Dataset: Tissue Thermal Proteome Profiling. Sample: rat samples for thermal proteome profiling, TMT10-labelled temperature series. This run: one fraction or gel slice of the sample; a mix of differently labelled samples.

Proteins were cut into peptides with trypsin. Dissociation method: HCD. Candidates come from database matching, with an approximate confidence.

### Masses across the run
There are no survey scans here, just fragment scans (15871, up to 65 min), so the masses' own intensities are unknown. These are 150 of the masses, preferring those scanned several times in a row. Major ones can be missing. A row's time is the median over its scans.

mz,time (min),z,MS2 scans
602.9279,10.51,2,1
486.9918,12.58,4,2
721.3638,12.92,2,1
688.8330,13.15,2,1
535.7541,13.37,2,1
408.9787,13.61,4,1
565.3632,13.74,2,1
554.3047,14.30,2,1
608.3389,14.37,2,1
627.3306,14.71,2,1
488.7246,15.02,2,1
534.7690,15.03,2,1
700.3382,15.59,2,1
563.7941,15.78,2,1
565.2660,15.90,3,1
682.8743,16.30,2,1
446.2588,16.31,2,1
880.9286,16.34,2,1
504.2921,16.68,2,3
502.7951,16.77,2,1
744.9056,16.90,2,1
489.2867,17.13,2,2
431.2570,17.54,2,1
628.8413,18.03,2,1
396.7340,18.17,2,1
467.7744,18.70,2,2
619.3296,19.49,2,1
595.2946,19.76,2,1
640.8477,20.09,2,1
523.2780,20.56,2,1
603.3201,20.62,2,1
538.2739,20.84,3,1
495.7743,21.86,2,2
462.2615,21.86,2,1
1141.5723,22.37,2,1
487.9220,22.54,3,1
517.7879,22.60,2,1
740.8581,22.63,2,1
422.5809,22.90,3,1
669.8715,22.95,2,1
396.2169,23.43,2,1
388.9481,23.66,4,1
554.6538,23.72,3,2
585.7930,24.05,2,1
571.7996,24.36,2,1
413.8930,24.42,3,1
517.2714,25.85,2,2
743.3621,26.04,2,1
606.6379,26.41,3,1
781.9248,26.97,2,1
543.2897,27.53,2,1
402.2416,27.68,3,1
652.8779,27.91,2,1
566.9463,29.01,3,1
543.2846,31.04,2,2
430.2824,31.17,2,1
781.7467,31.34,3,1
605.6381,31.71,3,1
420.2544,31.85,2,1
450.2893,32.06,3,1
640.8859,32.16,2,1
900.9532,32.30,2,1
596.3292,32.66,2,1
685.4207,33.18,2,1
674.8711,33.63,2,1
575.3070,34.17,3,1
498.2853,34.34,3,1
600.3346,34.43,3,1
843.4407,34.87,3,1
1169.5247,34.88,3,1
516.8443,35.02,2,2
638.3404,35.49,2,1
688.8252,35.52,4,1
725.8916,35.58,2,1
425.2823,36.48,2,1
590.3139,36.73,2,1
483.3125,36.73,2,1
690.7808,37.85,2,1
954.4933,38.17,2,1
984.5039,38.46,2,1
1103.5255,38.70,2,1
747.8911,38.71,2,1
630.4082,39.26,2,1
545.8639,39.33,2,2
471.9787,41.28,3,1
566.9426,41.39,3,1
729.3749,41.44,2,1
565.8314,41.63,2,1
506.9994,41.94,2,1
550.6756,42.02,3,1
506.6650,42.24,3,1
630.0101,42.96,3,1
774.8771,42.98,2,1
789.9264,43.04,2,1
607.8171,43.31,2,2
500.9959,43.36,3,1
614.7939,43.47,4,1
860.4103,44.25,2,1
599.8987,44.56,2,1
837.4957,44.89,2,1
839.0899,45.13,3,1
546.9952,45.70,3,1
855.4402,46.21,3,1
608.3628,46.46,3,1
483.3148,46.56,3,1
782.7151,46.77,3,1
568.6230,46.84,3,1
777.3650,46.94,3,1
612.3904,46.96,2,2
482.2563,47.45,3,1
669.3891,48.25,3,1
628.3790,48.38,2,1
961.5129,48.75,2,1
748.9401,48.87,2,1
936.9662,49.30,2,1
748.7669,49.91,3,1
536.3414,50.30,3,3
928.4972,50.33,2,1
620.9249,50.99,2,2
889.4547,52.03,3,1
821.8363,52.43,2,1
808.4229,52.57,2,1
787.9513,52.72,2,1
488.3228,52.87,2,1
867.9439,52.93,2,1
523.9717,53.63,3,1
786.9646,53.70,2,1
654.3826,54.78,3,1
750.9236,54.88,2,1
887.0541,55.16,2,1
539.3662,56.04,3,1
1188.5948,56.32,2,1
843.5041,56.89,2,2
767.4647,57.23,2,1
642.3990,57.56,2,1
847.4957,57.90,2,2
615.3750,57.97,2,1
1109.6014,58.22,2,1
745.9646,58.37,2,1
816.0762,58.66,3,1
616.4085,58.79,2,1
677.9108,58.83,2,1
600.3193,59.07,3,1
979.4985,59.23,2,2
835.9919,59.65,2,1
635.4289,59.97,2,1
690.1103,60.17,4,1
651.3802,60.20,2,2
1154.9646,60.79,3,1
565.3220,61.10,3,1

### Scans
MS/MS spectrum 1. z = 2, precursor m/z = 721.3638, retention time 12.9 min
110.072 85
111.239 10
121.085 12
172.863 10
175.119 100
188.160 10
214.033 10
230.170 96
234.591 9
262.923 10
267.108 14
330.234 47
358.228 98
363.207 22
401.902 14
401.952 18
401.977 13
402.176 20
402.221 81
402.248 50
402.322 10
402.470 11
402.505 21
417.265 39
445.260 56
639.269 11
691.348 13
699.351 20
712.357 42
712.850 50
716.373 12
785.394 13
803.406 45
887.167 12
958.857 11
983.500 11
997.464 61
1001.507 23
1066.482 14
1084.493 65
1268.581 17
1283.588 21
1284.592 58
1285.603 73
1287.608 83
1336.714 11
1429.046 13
Explained peaks: 175.119 y1 +R, 997.464 y9, 1084.493 y10 +S, 358.228 b1 +(+229.16)-Q, 445.260 b2 +S, 716.373 b5 +PSS, 803.406 b6 +S, 1001.507 b8 +PT, 1066.482 y10-18, 699.351 b5-17, 785.394 b6-18, 983.500 b8-18, 330.234 a1, 417.265 a2, 712.357 precursor-18^2+, 712.850 precursor-17^2+, 267.108 internal HE, 110.072 immonium H, 230.170 tag ion
Peptide call: (+229.16)-QSPSSSPTHER
Chance of being right: 0.99

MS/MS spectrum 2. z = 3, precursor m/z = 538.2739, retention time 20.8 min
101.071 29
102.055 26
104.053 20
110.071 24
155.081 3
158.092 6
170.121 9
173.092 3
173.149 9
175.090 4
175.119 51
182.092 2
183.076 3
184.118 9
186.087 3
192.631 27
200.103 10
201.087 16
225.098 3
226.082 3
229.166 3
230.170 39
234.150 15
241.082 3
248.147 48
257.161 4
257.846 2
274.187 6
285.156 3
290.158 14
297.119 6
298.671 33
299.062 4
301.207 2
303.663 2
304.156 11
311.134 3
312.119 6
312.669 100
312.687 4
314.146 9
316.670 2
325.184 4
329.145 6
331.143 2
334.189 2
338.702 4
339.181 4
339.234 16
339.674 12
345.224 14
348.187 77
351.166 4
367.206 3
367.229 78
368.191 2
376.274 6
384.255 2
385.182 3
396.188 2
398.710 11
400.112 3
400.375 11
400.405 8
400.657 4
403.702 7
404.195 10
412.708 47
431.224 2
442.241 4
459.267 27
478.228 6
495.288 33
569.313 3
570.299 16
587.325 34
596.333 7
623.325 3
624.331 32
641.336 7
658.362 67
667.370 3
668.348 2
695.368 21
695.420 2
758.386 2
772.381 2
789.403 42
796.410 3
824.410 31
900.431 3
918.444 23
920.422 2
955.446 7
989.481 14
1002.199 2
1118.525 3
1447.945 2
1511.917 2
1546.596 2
Explained peaks: 175.119 y1 +R, 274.187 y2 +V, 345.224 y3 +A, 459.267 y4 +N, 587.325 y5 +Q, 658.362 y6 +A, 789.403 y7 +M, 918.444 y8 +E, 989.481 y9 +A, 1118.525 y10 +E, 367.229 b1 +(+229.16)-H, 184.118 b1^2+, 495.288 b2 +Q, 248.147 b2^2+, 624.331 b3 +E, 312.669 b3^2+, 695.368 b4 +A, 348.187 b4^2+, 824.410 b5 +E, 412.708 b5^2+, 955.446 b6 +M, 478.228 b6^2+, 158.092 y1-17, 257.161 y2-17, 442.241 y4-17, 570.299 y5-17, 641.336 y6-17, 772.381 y7-17, 900.431 y8-18, 303.663 b3-18^2+, 304.156 b3-17^2+, 339.181 b4-18^2+, 339.674 b4-17^2+, 403.702 b5-18^2+, 404.195 b5-17^2+, 339.234 a1, 596.333 a3, 667.370 a4, 796.410 a5, 173.092 internal EA-28, 183.076 internal EA-18, 186.087 internal NA, 200.103 internal AQ, 201.087 internal EA, 285.156 internal NAV, 311.134 internal QEA-18, 314.146 internal AQN, 329.145 internal QEA, 331.143 internal MAQ, 385.182 internal AQNA, 101.071 immonium Q, 102.055 immonium E, 104.053 immonium M, 110.071 immonium H, 230.170 tag ion
Peptide call: (+229.16)-HQEAEMAQNAVR
Chance of being right: 0.99

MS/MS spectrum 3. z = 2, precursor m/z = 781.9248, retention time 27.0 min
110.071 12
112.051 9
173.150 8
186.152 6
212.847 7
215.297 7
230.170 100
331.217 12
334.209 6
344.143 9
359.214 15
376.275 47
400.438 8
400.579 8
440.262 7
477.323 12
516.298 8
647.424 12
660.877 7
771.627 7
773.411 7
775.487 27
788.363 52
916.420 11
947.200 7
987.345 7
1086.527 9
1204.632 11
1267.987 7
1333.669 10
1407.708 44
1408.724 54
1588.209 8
Explained peaks: 376.275 y1 +K(+229.16), 477.323 y2 +T, 647.424 y4 +GL, 775.487 y5 +Q, 1204.632 y9, 359.214 b1 +(+229.16)-E, 788.363 b5, 916.420 b6 +Q, 1086.527 b8 +GL, 331.217 a1, 516.298 a3, 773.411 precursor-17^2+, 230.170 tag ion
Peptide call: (+229.16)-EGQEDQGLTK(+229.16)
Chance of being right: 0.99

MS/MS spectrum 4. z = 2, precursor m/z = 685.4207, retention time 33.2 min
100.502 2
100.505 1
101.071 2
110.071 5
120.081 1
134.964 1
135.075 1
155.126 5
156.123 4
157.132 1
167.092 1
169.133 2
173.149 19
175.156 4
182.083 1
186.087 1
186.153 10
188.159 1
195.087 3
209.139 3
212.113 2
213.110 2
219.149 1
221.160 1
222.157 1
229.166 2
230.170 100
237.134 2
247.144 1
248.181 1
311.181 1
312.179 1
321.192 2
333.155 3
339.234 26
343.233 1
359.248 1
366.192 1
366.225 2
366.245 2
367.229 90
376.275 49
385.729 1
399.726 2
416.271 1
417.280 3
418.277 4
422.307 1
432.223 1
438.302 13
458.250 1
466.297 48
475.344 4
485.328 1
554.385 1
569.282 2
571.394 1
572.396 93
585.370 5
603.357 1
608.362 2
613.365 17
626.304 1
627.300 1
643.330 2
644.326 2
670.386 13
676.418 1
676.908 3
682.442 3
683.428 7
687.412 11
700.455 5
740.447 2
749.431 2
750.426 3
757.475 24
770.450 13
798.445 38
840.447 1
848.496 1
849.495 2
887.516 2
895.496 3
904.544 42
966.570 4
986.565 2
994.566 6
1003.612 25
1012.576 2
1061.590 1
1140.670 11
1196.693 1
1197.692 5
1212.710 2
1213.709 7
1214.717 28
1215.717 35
Explained peaks: 376.275 y1 +K(+229.16), 475.344 y2 +V, 572.396 y3 +P, 700.455 y4 +Q, 757.475 y5 +G, 904.544 y6 +F, 1003.612 y7 +V, 367.229 b1 +(+229.16)-H, 466.297 b2 +V, 613.365 b3 +F, 670.386 b4 +G, 798.445 b5 +Q, 399.726 b5^2+, 895.496 b6 +P, 994.566 b7 +V, 359.248 y1-17, 554.385 y3-18, 682.442 y4-18, 683.428 y4-17, 740.447 y5-17, 887.516 y6-17, 339.234 a1, 438.302 a2, 585.370 a3, 770.450 a5, 966.570 a7, 676.418 precursor-18^2+, 676.908 precursor-17^2+, 186.087 internal GQ, 219.149 internal VF-28, 247.144 internal VF, 333.155 internal FGQ, 432.223 internal VFGQ, 101.071 immonium Q, 110.071 immonium H, 120.081 immonium F, 230.170 tag ion
Peptide call: (+229.16)-HVFGQPVK(+229.16)
Chance of being right: 0.99

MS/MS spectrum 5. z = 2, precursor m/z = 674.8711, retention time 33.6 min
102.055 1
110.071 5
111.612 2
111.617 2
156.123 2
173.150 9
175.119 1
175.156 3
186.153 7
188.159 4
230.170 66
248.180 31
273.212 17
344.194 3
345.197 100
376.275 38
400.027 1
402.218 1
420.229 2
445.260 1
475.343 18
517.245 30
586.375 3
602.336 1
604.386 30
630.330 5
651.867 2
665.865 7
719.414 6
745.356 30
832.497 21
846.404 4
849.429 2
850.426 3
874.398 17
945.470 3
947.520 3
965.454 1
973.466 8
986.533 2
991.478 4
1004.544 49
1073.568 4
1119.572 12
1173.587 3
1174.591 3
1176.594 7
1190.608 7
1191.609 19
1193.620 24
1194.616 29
Explained peaks: 376.275 y1 +K(+229.16), 475.343 y2 +V, 604.386 y3 +E, 719.414 y4 +D, 832.497 y5 +L, 947.520 y6 +D, 1004.544 y7 +G, 345.197 b1 +(+229.16)-N(+0.98), 402.218 b2 +G, 517.245 b3 +D, 630.330 b4 +L, 745.356 b5 +D, 874.398 b6 +E, 973.466 b7 +V, 586.375 y3-18, 986.533 y7-18, 602.336 a4, 846.404 a6, 945.470 a7, 665.865 precursor-18^2+, 102.055 immonium E, 230.170 tag ion
Peptide call: (+229.16)-N(+0.98)GDLDEVK(+229.16)
Chance of being right: 0.99

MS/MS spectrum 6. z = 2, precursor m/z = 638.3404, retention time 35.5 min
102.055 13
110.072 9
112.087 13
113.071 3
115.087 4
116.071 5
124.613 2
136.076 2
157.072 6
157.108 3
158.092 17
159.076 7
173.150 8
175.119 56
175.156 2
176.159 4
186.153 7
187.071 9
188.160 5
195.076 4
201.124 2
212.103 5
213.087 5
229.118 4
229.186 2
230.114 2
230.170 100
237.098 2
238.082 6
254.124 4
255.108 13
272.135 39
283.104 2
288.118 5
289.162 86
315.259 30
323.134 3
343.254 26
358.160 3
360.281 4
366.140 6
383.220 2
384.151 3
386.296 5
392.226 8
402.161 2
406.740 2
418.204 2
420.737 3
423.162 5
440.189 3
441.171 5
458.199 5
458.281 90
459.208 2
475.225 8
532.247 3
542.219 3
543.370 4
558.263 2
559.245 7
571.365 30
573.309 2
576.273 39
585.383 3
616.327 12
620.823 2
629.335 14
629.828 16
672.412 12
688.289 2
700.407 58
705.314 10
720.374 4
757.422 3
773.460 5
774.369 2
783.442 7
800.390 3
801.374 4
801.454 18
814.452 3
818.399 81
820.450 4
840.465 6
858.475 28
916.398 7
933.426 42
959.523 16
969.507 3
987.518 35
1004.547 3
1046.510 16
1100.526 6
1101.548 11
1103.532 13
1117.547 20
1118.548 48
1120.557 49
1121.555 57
Explained peaks: 175.119 y1 +R, 289.162 y2 +N, 418.204 y3 +E, 475.225 y4 +G, 576.273 y5 +T, 705.314 y6 +E, 818.399 y7 +L, 933.426 y8 +D, 343.254 b1 +(+229.16)-I, 458.281 b2 +D, 571.365 b3 +L, 700.407 b4 +E, 801.454 b5 +T, 858.475 b6 +G, 987.518 b7 +E, 157.108 y1-18, 158.092 y1-17, 272.135 y2-17, 458.199 y4-17, 558.263 y5-18, 559.245 y5-17, 688.289 y6-17, 800.390 y7-18, 801.374 y7-17, 916.398 y8-17, 783.442 b5-18, 840.465 b6-18, 969.507 b7-18, 315.259 a1, 543.370 a3, 672.412 a4, 773.460 a5, 959.523 a7, 629.335 precursor-18^2+, 629.828 precursor-17^2+, 159.076 internal TG, 187.071 internal GE, 201.124 internal DL-28, 229.118 internal DL, 288.118 internal ETG, 358.160 internal DLE, 402.161 internal TGEN, 459.208 internal DLET, 102.055 immonium E, 112.087 immonium R-17, 230.170 tag ion
Peptide call: (+229.16)-IDLETGENR
Chance of being right: 0.99

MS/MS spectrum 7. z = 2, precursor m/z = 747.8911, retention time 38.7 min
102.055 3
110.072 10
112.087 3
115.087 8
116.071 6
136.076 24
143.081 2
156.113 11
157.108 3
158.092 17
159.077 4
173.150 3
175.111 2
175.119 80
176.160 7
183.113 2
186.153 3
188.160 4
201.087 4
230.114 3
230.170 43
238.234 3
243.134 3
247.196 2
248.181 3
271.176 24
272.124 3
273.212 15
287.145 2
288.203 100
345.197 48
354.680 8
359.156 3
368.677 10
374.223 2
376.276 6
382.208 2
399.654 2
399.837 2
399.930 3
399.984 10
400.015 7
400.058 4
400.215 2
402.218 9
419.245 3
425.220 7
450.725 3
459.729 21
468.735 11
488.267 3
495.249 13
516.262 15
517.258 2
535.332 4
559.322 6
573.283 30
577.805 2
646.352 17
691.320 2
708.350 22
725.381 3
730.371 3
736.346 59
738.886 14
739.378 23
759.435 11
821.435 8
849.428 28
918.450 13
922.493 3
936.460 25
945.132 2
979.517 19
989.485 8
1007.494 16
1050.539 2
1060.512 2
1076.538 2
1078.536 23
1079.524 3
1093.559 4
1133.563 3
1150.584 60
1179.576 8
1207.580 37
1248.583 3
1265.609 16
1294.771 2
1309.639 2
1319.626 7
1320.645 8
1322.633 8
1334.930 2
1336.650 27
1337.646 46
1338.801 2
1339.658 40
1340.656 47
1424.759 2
Explained peaks: 175.119 y1 +R, 288.203 y2 +L, 559.322 y5 +AAE, 646.352 y6 +S, 759.435 y7 +I, 922.493 y8 +Y, 979.517 y9 +G, 1093.559 y10 +N, 1150.584 y11 +G, 345.197 b1 +(+229.16)-D, 402.218 b2 +G, 516.262 b3 +N, 573.283 b4 +G, 736.346 b5 +Y, 849.428 b6 +I, 936.460 b7 +S, 1007.494 b8 +A, 1078.536 b9 +A, 1207.580 b10 +E, 157.108 y1-18, 158.092 y1-17, 271.176 y2-17, 400.215 y3-17, 1076.538 y10-17, 1133.563 y11-17, 918.450 b7-18, 989.485 b8-18, 374.223 a2, 488.267 a3, 708.350 a5, 821.435 a6, 1050.539 a9, 1179.576 a10, 738.886 precursor-18^2+, 739.378 precursor-17^2+, 115.087 internal AA-28, 143.081 internal AA, 159.077 internal SA, 201.087 internal AE, 230.114 internal SAA, 243.134 internal EL, 272.124 internal AAE, 359.156 internal SAAE, 102.055 immonium E, 112.087 immonium R-17, 136.076 immonium Y, 230.170 tag ion
Peptide call: (+229.16)-DGNGYISAAELR
Chance of being right: 0.99

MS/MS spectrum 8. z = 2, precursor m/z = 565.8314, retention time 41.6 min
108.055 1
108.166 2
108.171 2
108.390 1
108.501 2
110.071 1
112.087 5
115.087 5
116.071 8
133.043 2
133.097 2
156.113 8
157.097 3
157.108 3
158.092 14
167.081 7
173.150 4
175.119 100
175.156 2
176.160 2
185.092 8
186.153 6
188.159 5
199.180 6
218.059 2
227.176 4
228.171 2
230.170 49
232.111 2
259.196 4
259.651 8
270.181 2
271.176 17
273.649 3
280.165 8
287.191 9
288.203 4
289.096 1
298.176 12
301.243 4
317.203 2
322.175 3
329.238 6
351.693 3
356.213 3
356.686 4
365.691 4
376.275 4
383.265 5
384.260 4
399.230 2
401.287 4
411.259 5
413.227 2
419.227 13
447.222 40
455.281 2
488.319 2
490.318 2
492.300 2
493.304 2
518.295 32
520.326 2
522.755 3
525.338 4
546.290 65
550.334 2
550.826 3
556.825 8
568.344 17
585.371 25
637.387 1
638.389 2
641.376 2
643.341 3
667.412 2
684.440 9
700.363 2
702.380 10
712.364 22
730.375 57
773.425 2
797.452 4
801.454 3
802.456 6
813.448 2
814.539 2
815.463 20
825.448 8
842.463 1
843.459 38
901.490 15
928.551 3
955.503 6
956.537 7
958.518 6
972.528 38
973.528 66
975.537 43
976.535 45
Explained peaks: 175.119 y1 +R, 288.203 y2 +I, 401.287 y3 +L, 488.319 y4 +S, 585.371 y5 +P, 684.440 y6 +V, 287.191 b1 +(+229.16)-G, 447.222 b2 +C(+57.02), 546.290 b3 +V, 643.341 b4 +P, 730.375 b5 +S, 843.459 b6 +L, 956.537 b7 +I, 157.108 y1-18, 158.092 y1-17, 271.176 y2-17, 384.260 y3-17, 568.344 y5-17, 667.412 y6-17, 712.364 b5-18, 825.448 b6-18, 259.196 a1, 419.227 a2, 518.295 a3, 702.380 a5, 815.463 a6, 928.551 a7, 556.825 precursor-18^2+, 157.097 internal PS-28, 167.081 internal PS-18, 185.092 internal PS, 199.180 internal LI-28, 227.176 internal LI, 280.165 internal PSL-18, 298.176 internal PSL, 411.259 internal PSLI, 112.087 immonium R-17, 133.043 immonium C(cam), 230.170 tag ion
Peptide call: (+229.16)-GC(+57.02)VPSLIR
Chance of being right: 0.99

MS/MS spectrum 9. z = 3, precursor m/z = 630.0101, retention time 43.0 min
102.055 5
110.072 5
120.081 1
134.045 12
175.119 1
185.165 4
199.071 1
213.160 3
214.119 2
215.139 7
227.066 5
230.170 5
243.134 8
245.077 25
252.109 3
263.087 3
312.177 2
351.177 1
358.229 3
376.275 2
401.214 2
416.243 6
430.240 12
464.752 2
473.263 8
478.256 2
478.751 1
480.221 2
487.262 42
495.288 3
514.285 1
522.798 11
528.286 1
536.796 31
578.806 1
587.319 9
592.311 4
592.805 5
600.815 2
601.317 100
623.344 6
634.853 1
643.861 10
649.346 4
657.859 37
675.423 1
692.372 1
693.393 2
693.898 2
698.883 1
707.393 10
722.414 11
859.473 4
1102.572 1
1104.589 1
Explained peaks: 134.045 y1 +D, 263.087 y2 +E, 358.229 b1 +(+229.16)-Q, 495.288 b2 +H, 623.344 b3 +Q, 312.177 b3^2+, 722.414 b4 +V, 859.473 b5 +H, 430.240 b5^2+, 487.262 b6^2+ +N, 536.796 b7^2+ +V, 601.317 b8^2+ +E, 657.859 b9^2+ +I, 707.393 b10^2+ +V, 245.077 y2-18, 478.256 b2-17, 478.751 b6-17^2+, 528.286 b7-17^2+, 592.311 b8-18^2+, 592.805 b8-17^2+, 649.346 b9-17^2+, 698.883 b10-17^2+, 185.165 internal IV-28, 213.160 internal IV, 214.119 internal NV, 215.139 internal EI-28, 243.134 internal EI, 252.109 internal HN, 351.177 internal VHN, 480.221 internal HNVE, 102.055 immonium E, 110.072 immonium H, 230.170 tag ion
Peptide call: (+229.16)-QHQVHNVEIVVLED
Chance of being right: 0.99

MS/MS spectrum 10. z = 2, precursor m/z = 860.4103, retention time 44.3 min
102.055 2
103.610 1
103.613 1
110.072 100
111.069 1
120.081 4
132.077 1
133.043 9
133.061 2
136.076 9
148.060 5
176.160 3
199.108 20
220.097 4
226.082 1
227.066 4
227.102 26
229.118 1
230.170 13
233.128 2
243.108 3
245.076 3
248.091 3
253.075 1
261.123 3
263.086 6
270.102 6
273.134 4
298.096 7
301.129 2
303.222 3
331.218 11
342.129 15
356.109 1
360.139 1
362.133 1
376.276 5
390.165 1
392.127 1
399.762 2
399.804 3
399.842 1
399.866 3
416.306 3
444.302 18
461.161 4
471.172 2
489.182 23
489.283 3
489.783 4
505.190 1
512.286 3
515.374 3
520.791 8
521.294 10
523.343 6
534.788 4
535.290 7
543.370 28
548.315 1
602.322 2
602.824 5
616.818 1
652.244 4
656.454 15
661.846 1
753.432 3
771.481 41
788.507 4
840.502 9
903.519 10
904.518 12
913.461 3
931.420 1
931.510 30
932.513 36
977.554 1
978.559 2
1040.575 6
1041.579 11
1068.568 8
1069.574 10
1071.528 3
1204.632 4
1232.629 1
Explained peaks: 148.060 y1 +E, 263.086 y2 +D, 392.127 y3 +E, 489.182 y4 +P, 652.244 y5 +Y, 331.218 b1 +(+229.16)-T, 444.302 b2 +L, 543.370 b3 +V, 656.454 b4 +L, 771.481 b5 +D, 931.510 b6 +C(+57.02), 1068.568 b7 +H, 534.788 b7^2+, 245.076 y2-18, 471.172 y4-18, 303.222 a1, 416.306 a2, 515.374 a3, 903.519 a6, 1040.575 a7, 199.108 internal PE-28, 227.102 internal PE, 229.118 internal LD, 233.128 internal YP-28, 261.123 internal YP, 270.102 internal C(+57.02)H-28, 273.134 internal HY-28, 298.096 internal C(+57.02)H, 301.129 internal HY, 342.129 internal PED, 390.165 internal YPE, 461.161 internal C(+57.02)HY, 505.190 internal YPED, 102.055 immonium E, 110.072 immonium H, 133.043 immonium C(cam), 136.076 immonium Y, 230.170 tag ion, 1069.574 b7 iso1
Peptide call: (+229.16)-TLVLDC(+57.02)HYPEDE
Chance of being right: 0.99

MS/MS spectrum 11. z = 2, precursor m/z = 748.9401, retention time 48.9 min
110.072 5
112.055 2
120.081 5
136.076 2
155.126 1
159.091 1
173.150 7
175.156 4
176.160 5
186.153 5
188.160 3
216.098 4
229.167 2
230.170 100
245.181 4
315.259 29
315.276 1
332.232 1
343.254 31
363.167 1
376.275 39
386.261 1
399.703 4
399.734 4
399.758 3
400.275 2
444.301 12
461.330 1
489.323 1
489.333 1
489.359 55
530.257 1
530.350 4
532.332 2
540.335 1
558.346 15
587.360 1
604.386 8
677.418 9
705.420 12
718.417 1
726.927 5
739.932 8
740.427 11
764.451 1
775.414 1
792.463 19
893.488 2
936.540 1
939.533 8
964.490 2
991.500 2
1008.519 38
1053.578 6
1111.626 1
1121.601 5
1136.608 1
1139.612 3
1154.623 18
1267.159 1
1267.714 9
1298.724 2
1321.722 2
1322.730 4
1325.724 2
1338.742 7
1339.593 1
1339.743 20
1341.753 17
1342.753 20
Explained peaks: 376.275 y1 +K(+229.16), 489.359 y2 +I, 604.386 y3 +D, 792.463 y5 +ST, 939.533 y6 +F, 1053.578 y7 +N, 1154.623 y8 +T, 343.254 b1 +(+229.16)-I, 444.301 b2 +T, 558.346 b3 +N, 893.488 b6 +FST, 1008.519 b7 +D, 1121.601 b8 +I, 587.360 y3-17, 1136.608 y8-18, 540.335 b3-18, 775.414 b5-17, 991.500 b7-17, 315.259 a1, 530.350 a3, 739.932 precursor-18^2+, 740.427 precursor-17^2+, 216.098 internal TN, 363.167 internal TNF, 120.081 immonium F, 230.170 tag ion
Peptide call: (+229.16)-ITNFSTDIK(+229.16)
Chance of being right: 0.99

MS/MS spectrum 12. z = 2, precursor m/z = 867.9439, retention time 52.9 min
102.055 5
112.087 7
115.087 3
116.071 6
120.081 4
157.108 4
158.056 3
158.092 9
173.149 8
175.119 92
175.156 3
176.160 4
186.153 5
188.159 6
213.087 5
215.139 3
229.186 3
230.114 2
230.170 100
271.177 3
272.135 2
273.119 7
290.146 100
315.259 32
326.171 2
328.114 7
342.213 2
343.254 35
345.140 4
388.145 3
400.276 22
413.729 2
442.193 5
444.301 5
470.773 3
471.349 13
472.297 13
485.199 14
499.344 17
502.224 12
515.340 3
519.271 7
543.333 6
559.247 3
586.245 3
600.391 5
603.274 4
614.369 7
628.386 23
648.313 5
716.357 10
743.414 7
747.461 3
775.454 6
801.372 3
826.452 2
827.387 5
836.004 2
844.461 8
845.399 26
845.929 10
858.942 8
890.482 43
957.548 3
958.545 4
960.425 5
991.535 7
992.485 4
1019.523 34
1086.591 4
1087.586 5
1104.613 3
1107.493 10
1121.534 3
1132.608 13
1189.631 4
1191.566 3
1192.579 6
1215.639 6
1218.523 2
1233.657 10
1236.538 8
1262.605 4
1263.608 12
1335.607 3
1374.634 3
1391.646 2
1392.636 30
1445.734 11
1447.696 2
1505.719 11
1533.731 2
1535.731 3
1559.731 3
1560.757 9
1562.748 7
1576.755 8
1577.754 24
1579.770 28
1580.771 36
Explained peaks: 175.119 y1 +R, 290.146 y2 +D, 502.224 y4 +PD, 603.274 y5 +T, 716.357 y6 +I, 845.399 y7 +E, 960.425 y8 +D, 1107.493 y9 +F, 1236.538 y10 +E, 1335.607 y11 +V, 1392.636 y12 +G, 343.254 b1 +(+229.16)-L, 400.276 b2 +G, 499.344 b3 +V, 628.386 b4 +E, 775.454 b5 +F, 890.482 b6 +D, 1019.523 b7 +E, 1132.608 b8 +I, 1233.657 b9 +T, 1445.734 b11 +PD, 1560.757 b12 +D, 157.108 y1-18, 158.092 y1-17, 272.135 y2-18, 273.119 y2-17, 388.145 y3-17, 485.199 y4-17, 586.245 y5-17, 827.387 y7-18, 1218.523 y10-18, 1215.639 b9-18, 315.259 a1, 471.349 a3, 600.391 a4, 747.461 a5, 991.535 a7, 1104.613 a8, 858.942 precursor-18^2+, 213.087 internal PD, 215.139 internal IT, 328.114 internal PDD, 102.055 immonium E, 112.087 immonium R-17, 120.081 immonium F, 230.170 tag ion
Peptide call: (+229.16)-LGVEFDEITPDDR
Chance of being right: 0.99

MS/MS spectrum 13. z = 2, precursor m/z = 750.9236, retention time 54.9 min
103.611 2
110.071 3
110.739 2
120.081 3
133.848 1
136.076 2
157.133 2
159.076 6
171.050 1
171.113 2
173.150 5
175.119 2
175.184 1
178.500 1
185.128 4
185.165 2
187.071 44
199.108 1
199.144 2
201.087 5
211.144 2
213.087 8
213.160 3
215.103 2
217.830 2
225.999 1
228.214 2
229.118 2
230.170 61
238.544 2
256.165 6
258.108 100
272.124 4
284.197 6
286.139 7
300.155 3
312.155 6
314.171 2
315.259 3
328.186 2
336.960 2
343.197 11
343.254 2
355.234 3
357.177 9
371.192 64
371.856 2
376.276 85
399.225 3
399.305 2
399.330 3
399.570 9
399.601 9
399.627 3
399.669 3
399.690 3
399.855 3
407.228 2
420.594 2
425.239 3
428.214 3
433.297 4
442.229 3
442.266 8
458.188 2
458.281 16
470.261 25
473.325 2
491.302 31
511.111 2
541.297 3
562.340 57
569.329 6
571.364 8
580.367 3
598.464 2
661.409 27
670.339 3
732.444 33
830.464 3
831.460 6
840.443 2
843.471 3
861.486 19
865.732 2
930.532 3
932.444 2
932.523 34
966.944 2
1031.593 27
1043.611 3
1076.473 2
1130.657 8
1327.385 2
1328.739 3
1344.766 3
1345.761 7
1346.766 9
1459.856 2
Explained peaks: 376.276 y1 +K(+229.16), 491.302 y2 +D, 562.340 y3 +A, 661.409 y4 +V, 732.444 y5 +A, 861.486 y6 +E, 932.523 y7 +A, 1031.593 y8 +V, 1130.657 y9 +V, 187.071 b2 +DA, 258.108 b3 +A, 371.192 b4 +L, 470.261 b5 +V, 569.329 b6 +V, 840.443 b9 +AEA, 843.471 y6-18, 159.076 a2, 343.197 a4, 442.266 a5, 157.133 internal AL-28, 171.113 internal VA, 185.128 internal AL, 185.165 internal LV-28, 199.144 internal VV, 201.087 internal AE, 213.160 internal LV, 256.165 internal AAL, 272.124 internal AEA, 284.197 internal ALV, 286.139 internal VAD, 300.155 internal VAE, 355.234 internal AALV, 357.177 internal AVAD, 399.225 internal VVAE, 230.170 tag ion
Peptide call: DAALVVAEAVADK(+229.16)
Chance of being right: 0.90

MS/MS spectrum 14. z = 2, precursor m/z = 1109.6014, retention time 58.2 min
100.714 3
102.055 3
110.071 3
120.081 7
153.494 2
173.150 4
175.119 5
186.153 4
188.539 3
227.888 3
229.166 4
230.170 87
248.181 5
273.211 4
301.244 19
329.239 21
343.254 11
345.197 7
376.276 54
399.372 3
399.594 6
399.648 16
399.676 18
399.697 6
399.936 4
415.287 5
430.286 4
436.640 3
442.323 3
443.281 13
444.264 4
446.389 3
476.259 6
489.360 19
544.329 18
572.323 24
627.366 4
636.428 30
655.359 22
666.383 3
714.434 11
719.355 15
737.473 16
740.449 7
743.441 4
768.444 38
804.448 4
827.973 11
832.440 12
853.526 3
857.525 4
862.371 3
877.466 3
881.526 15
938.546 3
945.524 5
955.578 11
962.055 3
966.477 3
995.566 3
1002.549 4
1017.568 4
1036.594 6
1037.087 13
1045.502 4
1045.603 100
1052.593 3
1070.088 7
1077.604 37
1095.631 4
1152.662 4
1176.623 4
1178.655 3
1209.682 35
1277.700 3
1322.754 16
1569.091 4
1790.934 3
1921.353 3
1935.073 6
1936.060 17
Explained peaks: 376.276 y1 +K(+229.16), 489.360 y2 +L, 636.428 y3 +F, 737.473 y4 +T, 955.578 y6 +AF, 329.239 b1 +(+229.16)-V, 443.281 b2 +N, 572.323 b3 +E, 719.355 b4 +M(+15.99), 832.440 b5 +I, 945.524 b6 +I, 1002.549 b7 +G, 938.546 y6-17, 1095.631 y8-64, 1152.662 y9-64, 1209.682 y10-64, 655.359 b4-64, 768.444 b5-64, 881.526 b6-64, 995.566 b8-64, 1052.593 b9-64, 301.244 a1, 415.287 a2, 544.329 a3, 804.448 a5, 1077.604 precursor-64^2+, 102.055 immonium E, 120.081 immonium F, 230.170 tag ion
Peptide call: (+229.16)-VNEM(+15.99)IIGGGM(+15.99)AFTFLK(+229.16)
Chance of being right: 0.99

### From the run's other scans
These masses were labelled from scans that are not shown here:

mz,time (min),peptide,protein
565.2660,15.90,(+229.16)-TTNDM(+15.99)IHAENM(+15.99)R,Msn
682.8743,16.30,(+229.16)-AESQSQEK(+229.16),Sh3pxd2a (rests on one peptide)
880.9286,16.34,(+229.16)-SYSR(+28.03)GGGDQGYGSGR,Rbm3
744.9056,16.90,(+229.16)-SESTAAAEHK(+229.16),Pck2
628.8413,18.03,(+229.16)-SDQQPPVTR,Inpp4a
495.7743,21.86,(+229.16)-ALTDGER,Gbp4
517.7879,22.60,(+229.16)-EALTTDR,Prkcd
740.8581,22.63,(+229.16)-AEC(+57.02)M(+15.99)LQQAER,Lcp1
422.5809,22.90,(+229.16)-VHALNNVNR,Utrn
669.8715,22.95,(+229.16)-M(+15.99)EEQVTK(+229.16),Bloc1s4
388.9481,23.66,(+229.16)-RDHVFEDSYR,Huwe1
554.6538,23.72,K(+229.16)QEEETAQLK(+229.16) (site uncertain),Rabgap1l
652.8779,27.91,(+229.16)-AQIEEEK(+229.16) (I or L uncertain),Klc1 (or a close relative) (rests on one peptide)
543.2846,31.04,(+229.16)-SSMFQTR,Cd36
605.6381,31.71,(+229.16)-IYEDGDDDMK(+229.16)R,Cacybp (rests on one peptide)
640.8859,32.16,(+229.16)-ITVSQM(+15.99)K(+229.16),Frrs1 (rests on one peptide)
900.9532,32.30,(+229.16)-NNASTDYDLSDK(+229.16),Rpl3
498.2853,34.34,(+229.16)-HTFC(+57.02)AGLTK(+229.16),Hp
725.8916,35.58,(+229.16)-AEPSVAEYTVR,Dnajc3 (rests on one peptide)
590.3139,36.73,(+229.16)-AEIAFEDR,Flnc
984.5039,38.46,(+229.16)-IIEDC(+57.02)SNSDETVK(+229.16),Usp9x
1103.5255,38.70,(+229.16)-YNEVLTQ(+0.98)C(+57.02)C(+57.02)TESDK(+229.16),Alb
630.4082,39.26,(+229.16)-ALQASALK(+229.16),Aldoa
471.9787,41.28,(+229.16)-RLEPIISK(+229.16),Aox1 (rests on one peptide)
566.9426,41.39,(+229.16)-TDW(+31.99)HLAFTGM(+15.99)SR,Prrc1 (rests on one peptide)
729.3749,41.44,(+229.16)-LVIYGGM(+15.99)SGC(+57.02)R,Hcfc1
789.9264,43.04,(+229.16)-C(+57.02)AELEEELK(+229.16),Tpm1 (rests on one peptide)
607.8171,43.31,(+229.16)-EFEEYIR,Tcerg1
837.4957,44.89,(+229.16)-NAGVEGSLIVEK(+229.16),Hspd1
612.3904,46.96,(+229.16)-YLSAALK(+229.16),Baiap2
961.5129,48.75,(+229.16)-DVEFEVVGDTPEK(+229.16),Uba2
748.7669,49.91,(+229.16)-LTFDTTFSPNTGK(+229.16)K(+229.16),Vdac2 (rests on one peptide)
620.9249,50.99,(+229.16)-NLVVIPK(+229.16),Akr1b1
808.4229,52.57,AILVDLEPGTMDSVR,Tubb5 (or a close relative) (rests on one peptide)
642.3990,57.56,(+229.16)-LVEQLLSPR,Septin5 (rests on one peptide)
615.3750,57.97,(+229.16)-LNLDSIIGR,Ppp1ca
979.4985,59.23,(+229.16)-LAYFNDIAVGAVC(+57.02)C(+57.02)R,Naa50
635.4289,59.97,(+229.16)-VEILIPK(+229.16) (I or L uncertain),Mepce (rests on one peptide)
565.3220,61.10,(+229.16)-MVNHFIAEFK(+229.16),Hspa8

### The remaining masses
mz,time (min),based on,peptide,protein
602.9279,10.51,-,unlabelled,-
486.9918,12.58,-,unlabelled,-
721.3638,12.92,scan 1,(+229.16)-QSPSSSPTHER,Pcyt1a
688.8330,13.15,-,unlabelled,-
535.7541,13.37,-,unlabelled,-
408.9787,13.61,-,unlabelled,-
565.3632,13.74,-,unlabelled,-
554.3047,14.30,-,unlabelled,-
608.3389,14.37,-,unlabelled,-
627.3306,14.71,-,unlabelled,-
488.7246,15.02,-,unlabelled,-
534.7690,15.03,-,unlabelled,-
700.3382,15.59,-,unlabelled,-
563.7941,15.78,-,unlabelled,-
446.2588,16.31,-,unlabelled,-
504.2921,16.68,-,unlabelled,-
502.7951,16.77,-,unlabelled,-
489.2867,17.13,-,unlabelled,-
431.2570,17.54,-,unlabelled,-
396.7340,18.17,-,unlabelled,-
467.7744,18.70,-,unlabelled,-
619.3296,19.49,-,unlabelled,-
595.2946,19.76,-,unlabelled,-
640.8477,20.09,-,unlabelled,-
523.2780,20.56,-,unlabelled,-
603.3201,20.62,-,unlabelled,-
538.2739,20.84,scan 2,(+229.16)-HQEAEMAQNAVR,Ctnnb1
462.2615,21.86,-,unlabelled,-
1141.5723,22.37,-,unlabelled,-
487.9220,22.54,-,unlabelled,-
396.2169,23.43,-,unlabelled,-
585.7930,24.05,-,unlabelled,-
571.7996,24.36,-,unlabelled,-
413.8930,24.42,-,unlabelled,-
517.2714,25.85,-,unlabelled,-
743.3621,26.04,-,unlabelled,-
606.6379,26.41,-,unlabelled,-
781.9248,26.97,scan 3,(+229.16)-EGQEDQGLTK(+229.16),Ptbp1 (or a close relative)
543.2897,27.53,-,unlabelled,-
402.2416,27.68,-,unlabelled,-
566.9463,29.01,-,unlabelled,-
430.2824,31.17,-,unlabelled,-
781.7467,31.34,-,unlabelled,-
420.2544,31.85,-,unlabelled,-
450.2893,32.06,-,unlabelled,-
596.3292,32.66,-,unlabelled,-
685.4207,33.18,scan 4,(+229.16)-HVFGQPVK(+229.16),Coro1b
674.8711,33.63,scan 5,(+229.16)-N(+0.98)GDLDEVK(+229.16),Mtpn
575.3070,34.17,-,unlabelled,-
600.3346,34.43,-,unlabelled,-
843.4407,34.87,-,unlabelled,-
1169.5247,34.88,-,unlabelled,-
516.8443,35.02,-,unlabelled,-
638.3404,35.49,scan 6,(+229.16)-IDLETGENR,Lrp1
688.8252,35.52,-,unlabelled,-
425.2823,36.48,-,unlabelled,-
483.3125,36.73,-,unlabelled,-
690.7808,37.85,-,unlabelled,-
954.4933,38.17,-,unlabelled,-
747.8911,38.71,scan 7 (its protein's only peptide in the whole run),(+229.16)-DGNGYISAAELR,Calm1 (rests on one peptide)
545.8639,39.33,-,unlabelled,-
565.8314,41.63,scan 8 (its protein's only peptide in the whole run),(+229.16)-GC(+57.02)VPSLIR,Txnrd2 (rests on one peptide)
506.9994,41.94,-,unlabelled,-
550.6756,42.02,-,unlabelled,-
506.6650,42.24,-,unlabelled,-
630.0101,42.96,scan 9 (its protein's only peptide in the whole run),(+229.16)-QHQVHNVEIVVLED,Gmeb1 (rests on one peptide)
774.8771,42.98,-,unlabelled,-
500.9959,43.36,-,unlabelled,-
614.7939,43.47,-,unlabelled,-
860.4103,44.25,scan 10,(+229.16)-TLVLDC(+57.02)HYPEDE,C1qbp
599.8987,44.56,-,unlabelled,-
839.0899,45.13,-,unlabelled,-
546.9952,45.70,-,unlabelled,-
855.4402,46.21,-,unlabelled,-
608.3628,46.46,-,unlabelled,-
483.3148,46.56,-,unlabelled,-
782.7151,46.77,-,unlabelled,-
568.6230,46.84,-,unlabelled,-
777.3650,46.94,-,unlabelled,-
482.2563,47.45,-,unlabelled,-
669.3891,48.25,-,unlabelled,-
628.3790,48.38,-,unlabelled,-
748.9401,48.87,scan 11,(+229.16)-ITNFSTDIK(+229.16),Lcp1
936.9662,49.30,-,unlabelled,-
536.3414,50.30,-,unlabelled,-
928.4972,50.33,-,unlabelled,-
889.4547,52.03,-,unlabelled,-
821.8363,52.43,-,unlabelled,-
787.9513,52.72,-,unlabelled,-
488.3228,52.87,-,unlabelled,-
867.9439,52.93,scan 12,(+229.16)-LGVEFDEITPDDR,Fabp4
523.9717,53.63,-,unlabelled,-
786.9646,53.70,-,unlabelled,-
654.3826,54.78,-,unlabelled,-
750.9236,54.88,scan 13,DAALVVAEAVADK(+229.16),Rangap1
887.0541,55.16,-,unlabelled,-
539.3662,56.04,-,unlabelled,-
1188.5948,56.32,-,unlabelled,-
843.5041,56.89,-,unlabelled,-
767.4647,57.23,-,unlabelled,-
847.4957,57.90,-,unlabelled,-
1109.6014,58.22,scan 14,(+229.16)-VNEM(+15.99)IIGGGM(+15.99)AFTFLK(+229.16),Pgk1
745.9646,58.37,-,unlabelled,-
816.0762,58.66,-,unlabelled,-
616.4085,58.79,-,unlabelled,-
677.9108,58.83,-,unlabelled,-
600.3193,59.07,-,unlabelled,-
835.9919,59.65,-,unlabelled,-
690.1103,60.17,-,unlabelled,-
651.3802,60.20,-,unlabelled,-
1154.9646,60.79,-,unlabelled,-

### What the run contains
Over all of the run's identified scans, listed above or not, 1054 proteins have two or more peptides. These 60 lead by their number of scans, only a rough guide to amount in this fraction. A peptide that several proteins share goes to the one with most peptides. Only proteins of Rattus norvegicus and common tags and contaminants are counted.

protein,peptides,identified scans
"Albumin (Alb, P02770)",28,64
"Hemoglobin subunit beta-1 (Hbb, P02091)",12,45
"Peroxiredoxin-1 (Prdx1, Q63716)",10,30
"Filamin A (Flna, A0A8I5ZV49)",25,28
"Heat shock cognate 71 kDa protein (Hspa8, P63018)",9,23
"Talin 1 (Tln1, G3V852)",18,21
"Actin, cytoplasmic 2 (Actg1, P63259)",14,21
"Alpha-actinin-4 (Actn4, Q9QXQ0)",14,20
"Vinculin (Vcl, P85972)",12,20
"Lymphocyte cytosolic protein 1 (Lcp1, A0A8I6G984)",15,19
"Hemoglobin subunit alpha-1/2 (Hba1, P01946)",8,19
"Moesin (Msn, O35763)",10,17
"Trypsin (P00761, Sus scrofa), a common contaminant",4,17
"Complement C3 (C3, P01026)",14,16
"Protein disulfide-isomerase (P4hb, P04785)",12,16
"Serotransferrin (Tf, P12346)",12,16
"Eukaryotic translation initiation factor 3 subunit A (Eif3a, Q1JU68)",11,16
"Heat shock protein HSP 90-alpha (Hsp90aa1, P82995)",12,15
"Non-muscle caldesmon (Cald1, Q62736)",10,15
"Alpha-1-inhibitor 3 (A1i3, P14046)",9,15
"Spectrin alpha chain, non-erythrocytic 1 (Sptan1, P16086)",12,14
"ATP synthase F(1) complex catalytic subunit beta, mitochondrial (Atp5f1b, P10719)",7,14
"Vimentin (Vim, P31000)",10,13
"Spectrin beta chain (Sptbn1, A6JQC5)",9,13
"Cofilin-1 (Cfl1, P45592)",8,13
"Stress-induced-phosphoprotein 1 (Stip1, O35814)",9,12
"Heterogeneous nuclear ribonucleoproteins A2/B1 (Hnrnpa2b1, A7VJC2)",7,12
"ATP synthase F(1) complex subunit alpha, mitochondrial (Atp5f1a, P15999)",11,11
"Nucleolin (Ncl, P13383)",11,11
"AHNAK nucleoprotein (Ahnak, A0ABK0LFP9)",11,11
"Prolow-density lipoprotein receptor-related protein 1 (Lrp1, G3V928)",10,11
"Nuclear mitotic apparatus protein 1 (Numa1, F1LW91)",10,11
"Coronin-1A (Coro1a, Q91ZN1)",9,11
"Myosin-9 (Myh9, Q62812)",8,11
"RT1 class I histocompatibility antigen, AA alpha chain (P16391)",10,10
"Biorientation of chromosomes in cell division 1-like 1 (Bod1l1, M0RC54)",10,10
"Heat shock protein HSP 90-beta (Hsp90ab1, P34058)",9,10
"WD repeat-containing protein 1 (Wdr1, Q5RKI0)",7,10
"Aldo-keto reductase family 1 member B1 (Akr1b1, P07943)",6,10
"Heterogeneous nuclear ribonucleoprotein F (Hnrnpf, Q794E4)",6,10
"Tubulin alpha-1A chain (Tuba1a, P68370) (or a close relative)",6,10
"14-3-3 protein epsilon (Ywhae, P62260)",5,10
"Cysteine and glycine-rich protein 1 (Csrp1, P47875)",5,10
"Sodium/potassium-transporting ATPase subunit alpha-1 (Atp1a1, P06685)",8,9
"Glutamine synthetase (Glul, P09606)",8,9
"Alpha-actinin-1 (Actn1, Q9Z1P2)",8,9
"Elongation factor 1-alpha 1 (Eef1a1, P62630)",8,9
"Transitional endoplasmic reticulum ATPase (Vcp, P46462)",8,9
"Ubiquitin-like modifier-activating enzyme 1 (Uba1, Q5U300)",8,9
"Chromodomain-helicase-DNA-binding protein 4 (Chd4, E9PU01)",8,9
"Annexin A1 (Anxa1, P07150)",7,9
"Thimet oligopeptidase (Thop1, P24155)",7,9
"Glyceraldehyde-3-phosphate dehydrogenase (Gapdh, P04797)",6,9
"Ubiquitin-ribosomal protein eS31 fusion protein (Rps27a, P62982)",5,9
"Peptidyl-prolyl cis-trans isomerase A (Ppia, P10111)",5,9
"Heterogeneous nuclear ribonucleoprotein U-like protein 2 (Hnrnpul2, A6HZV0)",5,9
"Nucleoprotein TPR (Tpr, F1MA98)",8,8
"Apoptotic chromatin condensation inducer in the nucleus (Acin1, E9PST5)",8,8
"Calreticulin (Calr, P18418)",7,8
"Protein disulfide-isomerase A3 (Pdia3, P11598)",7,8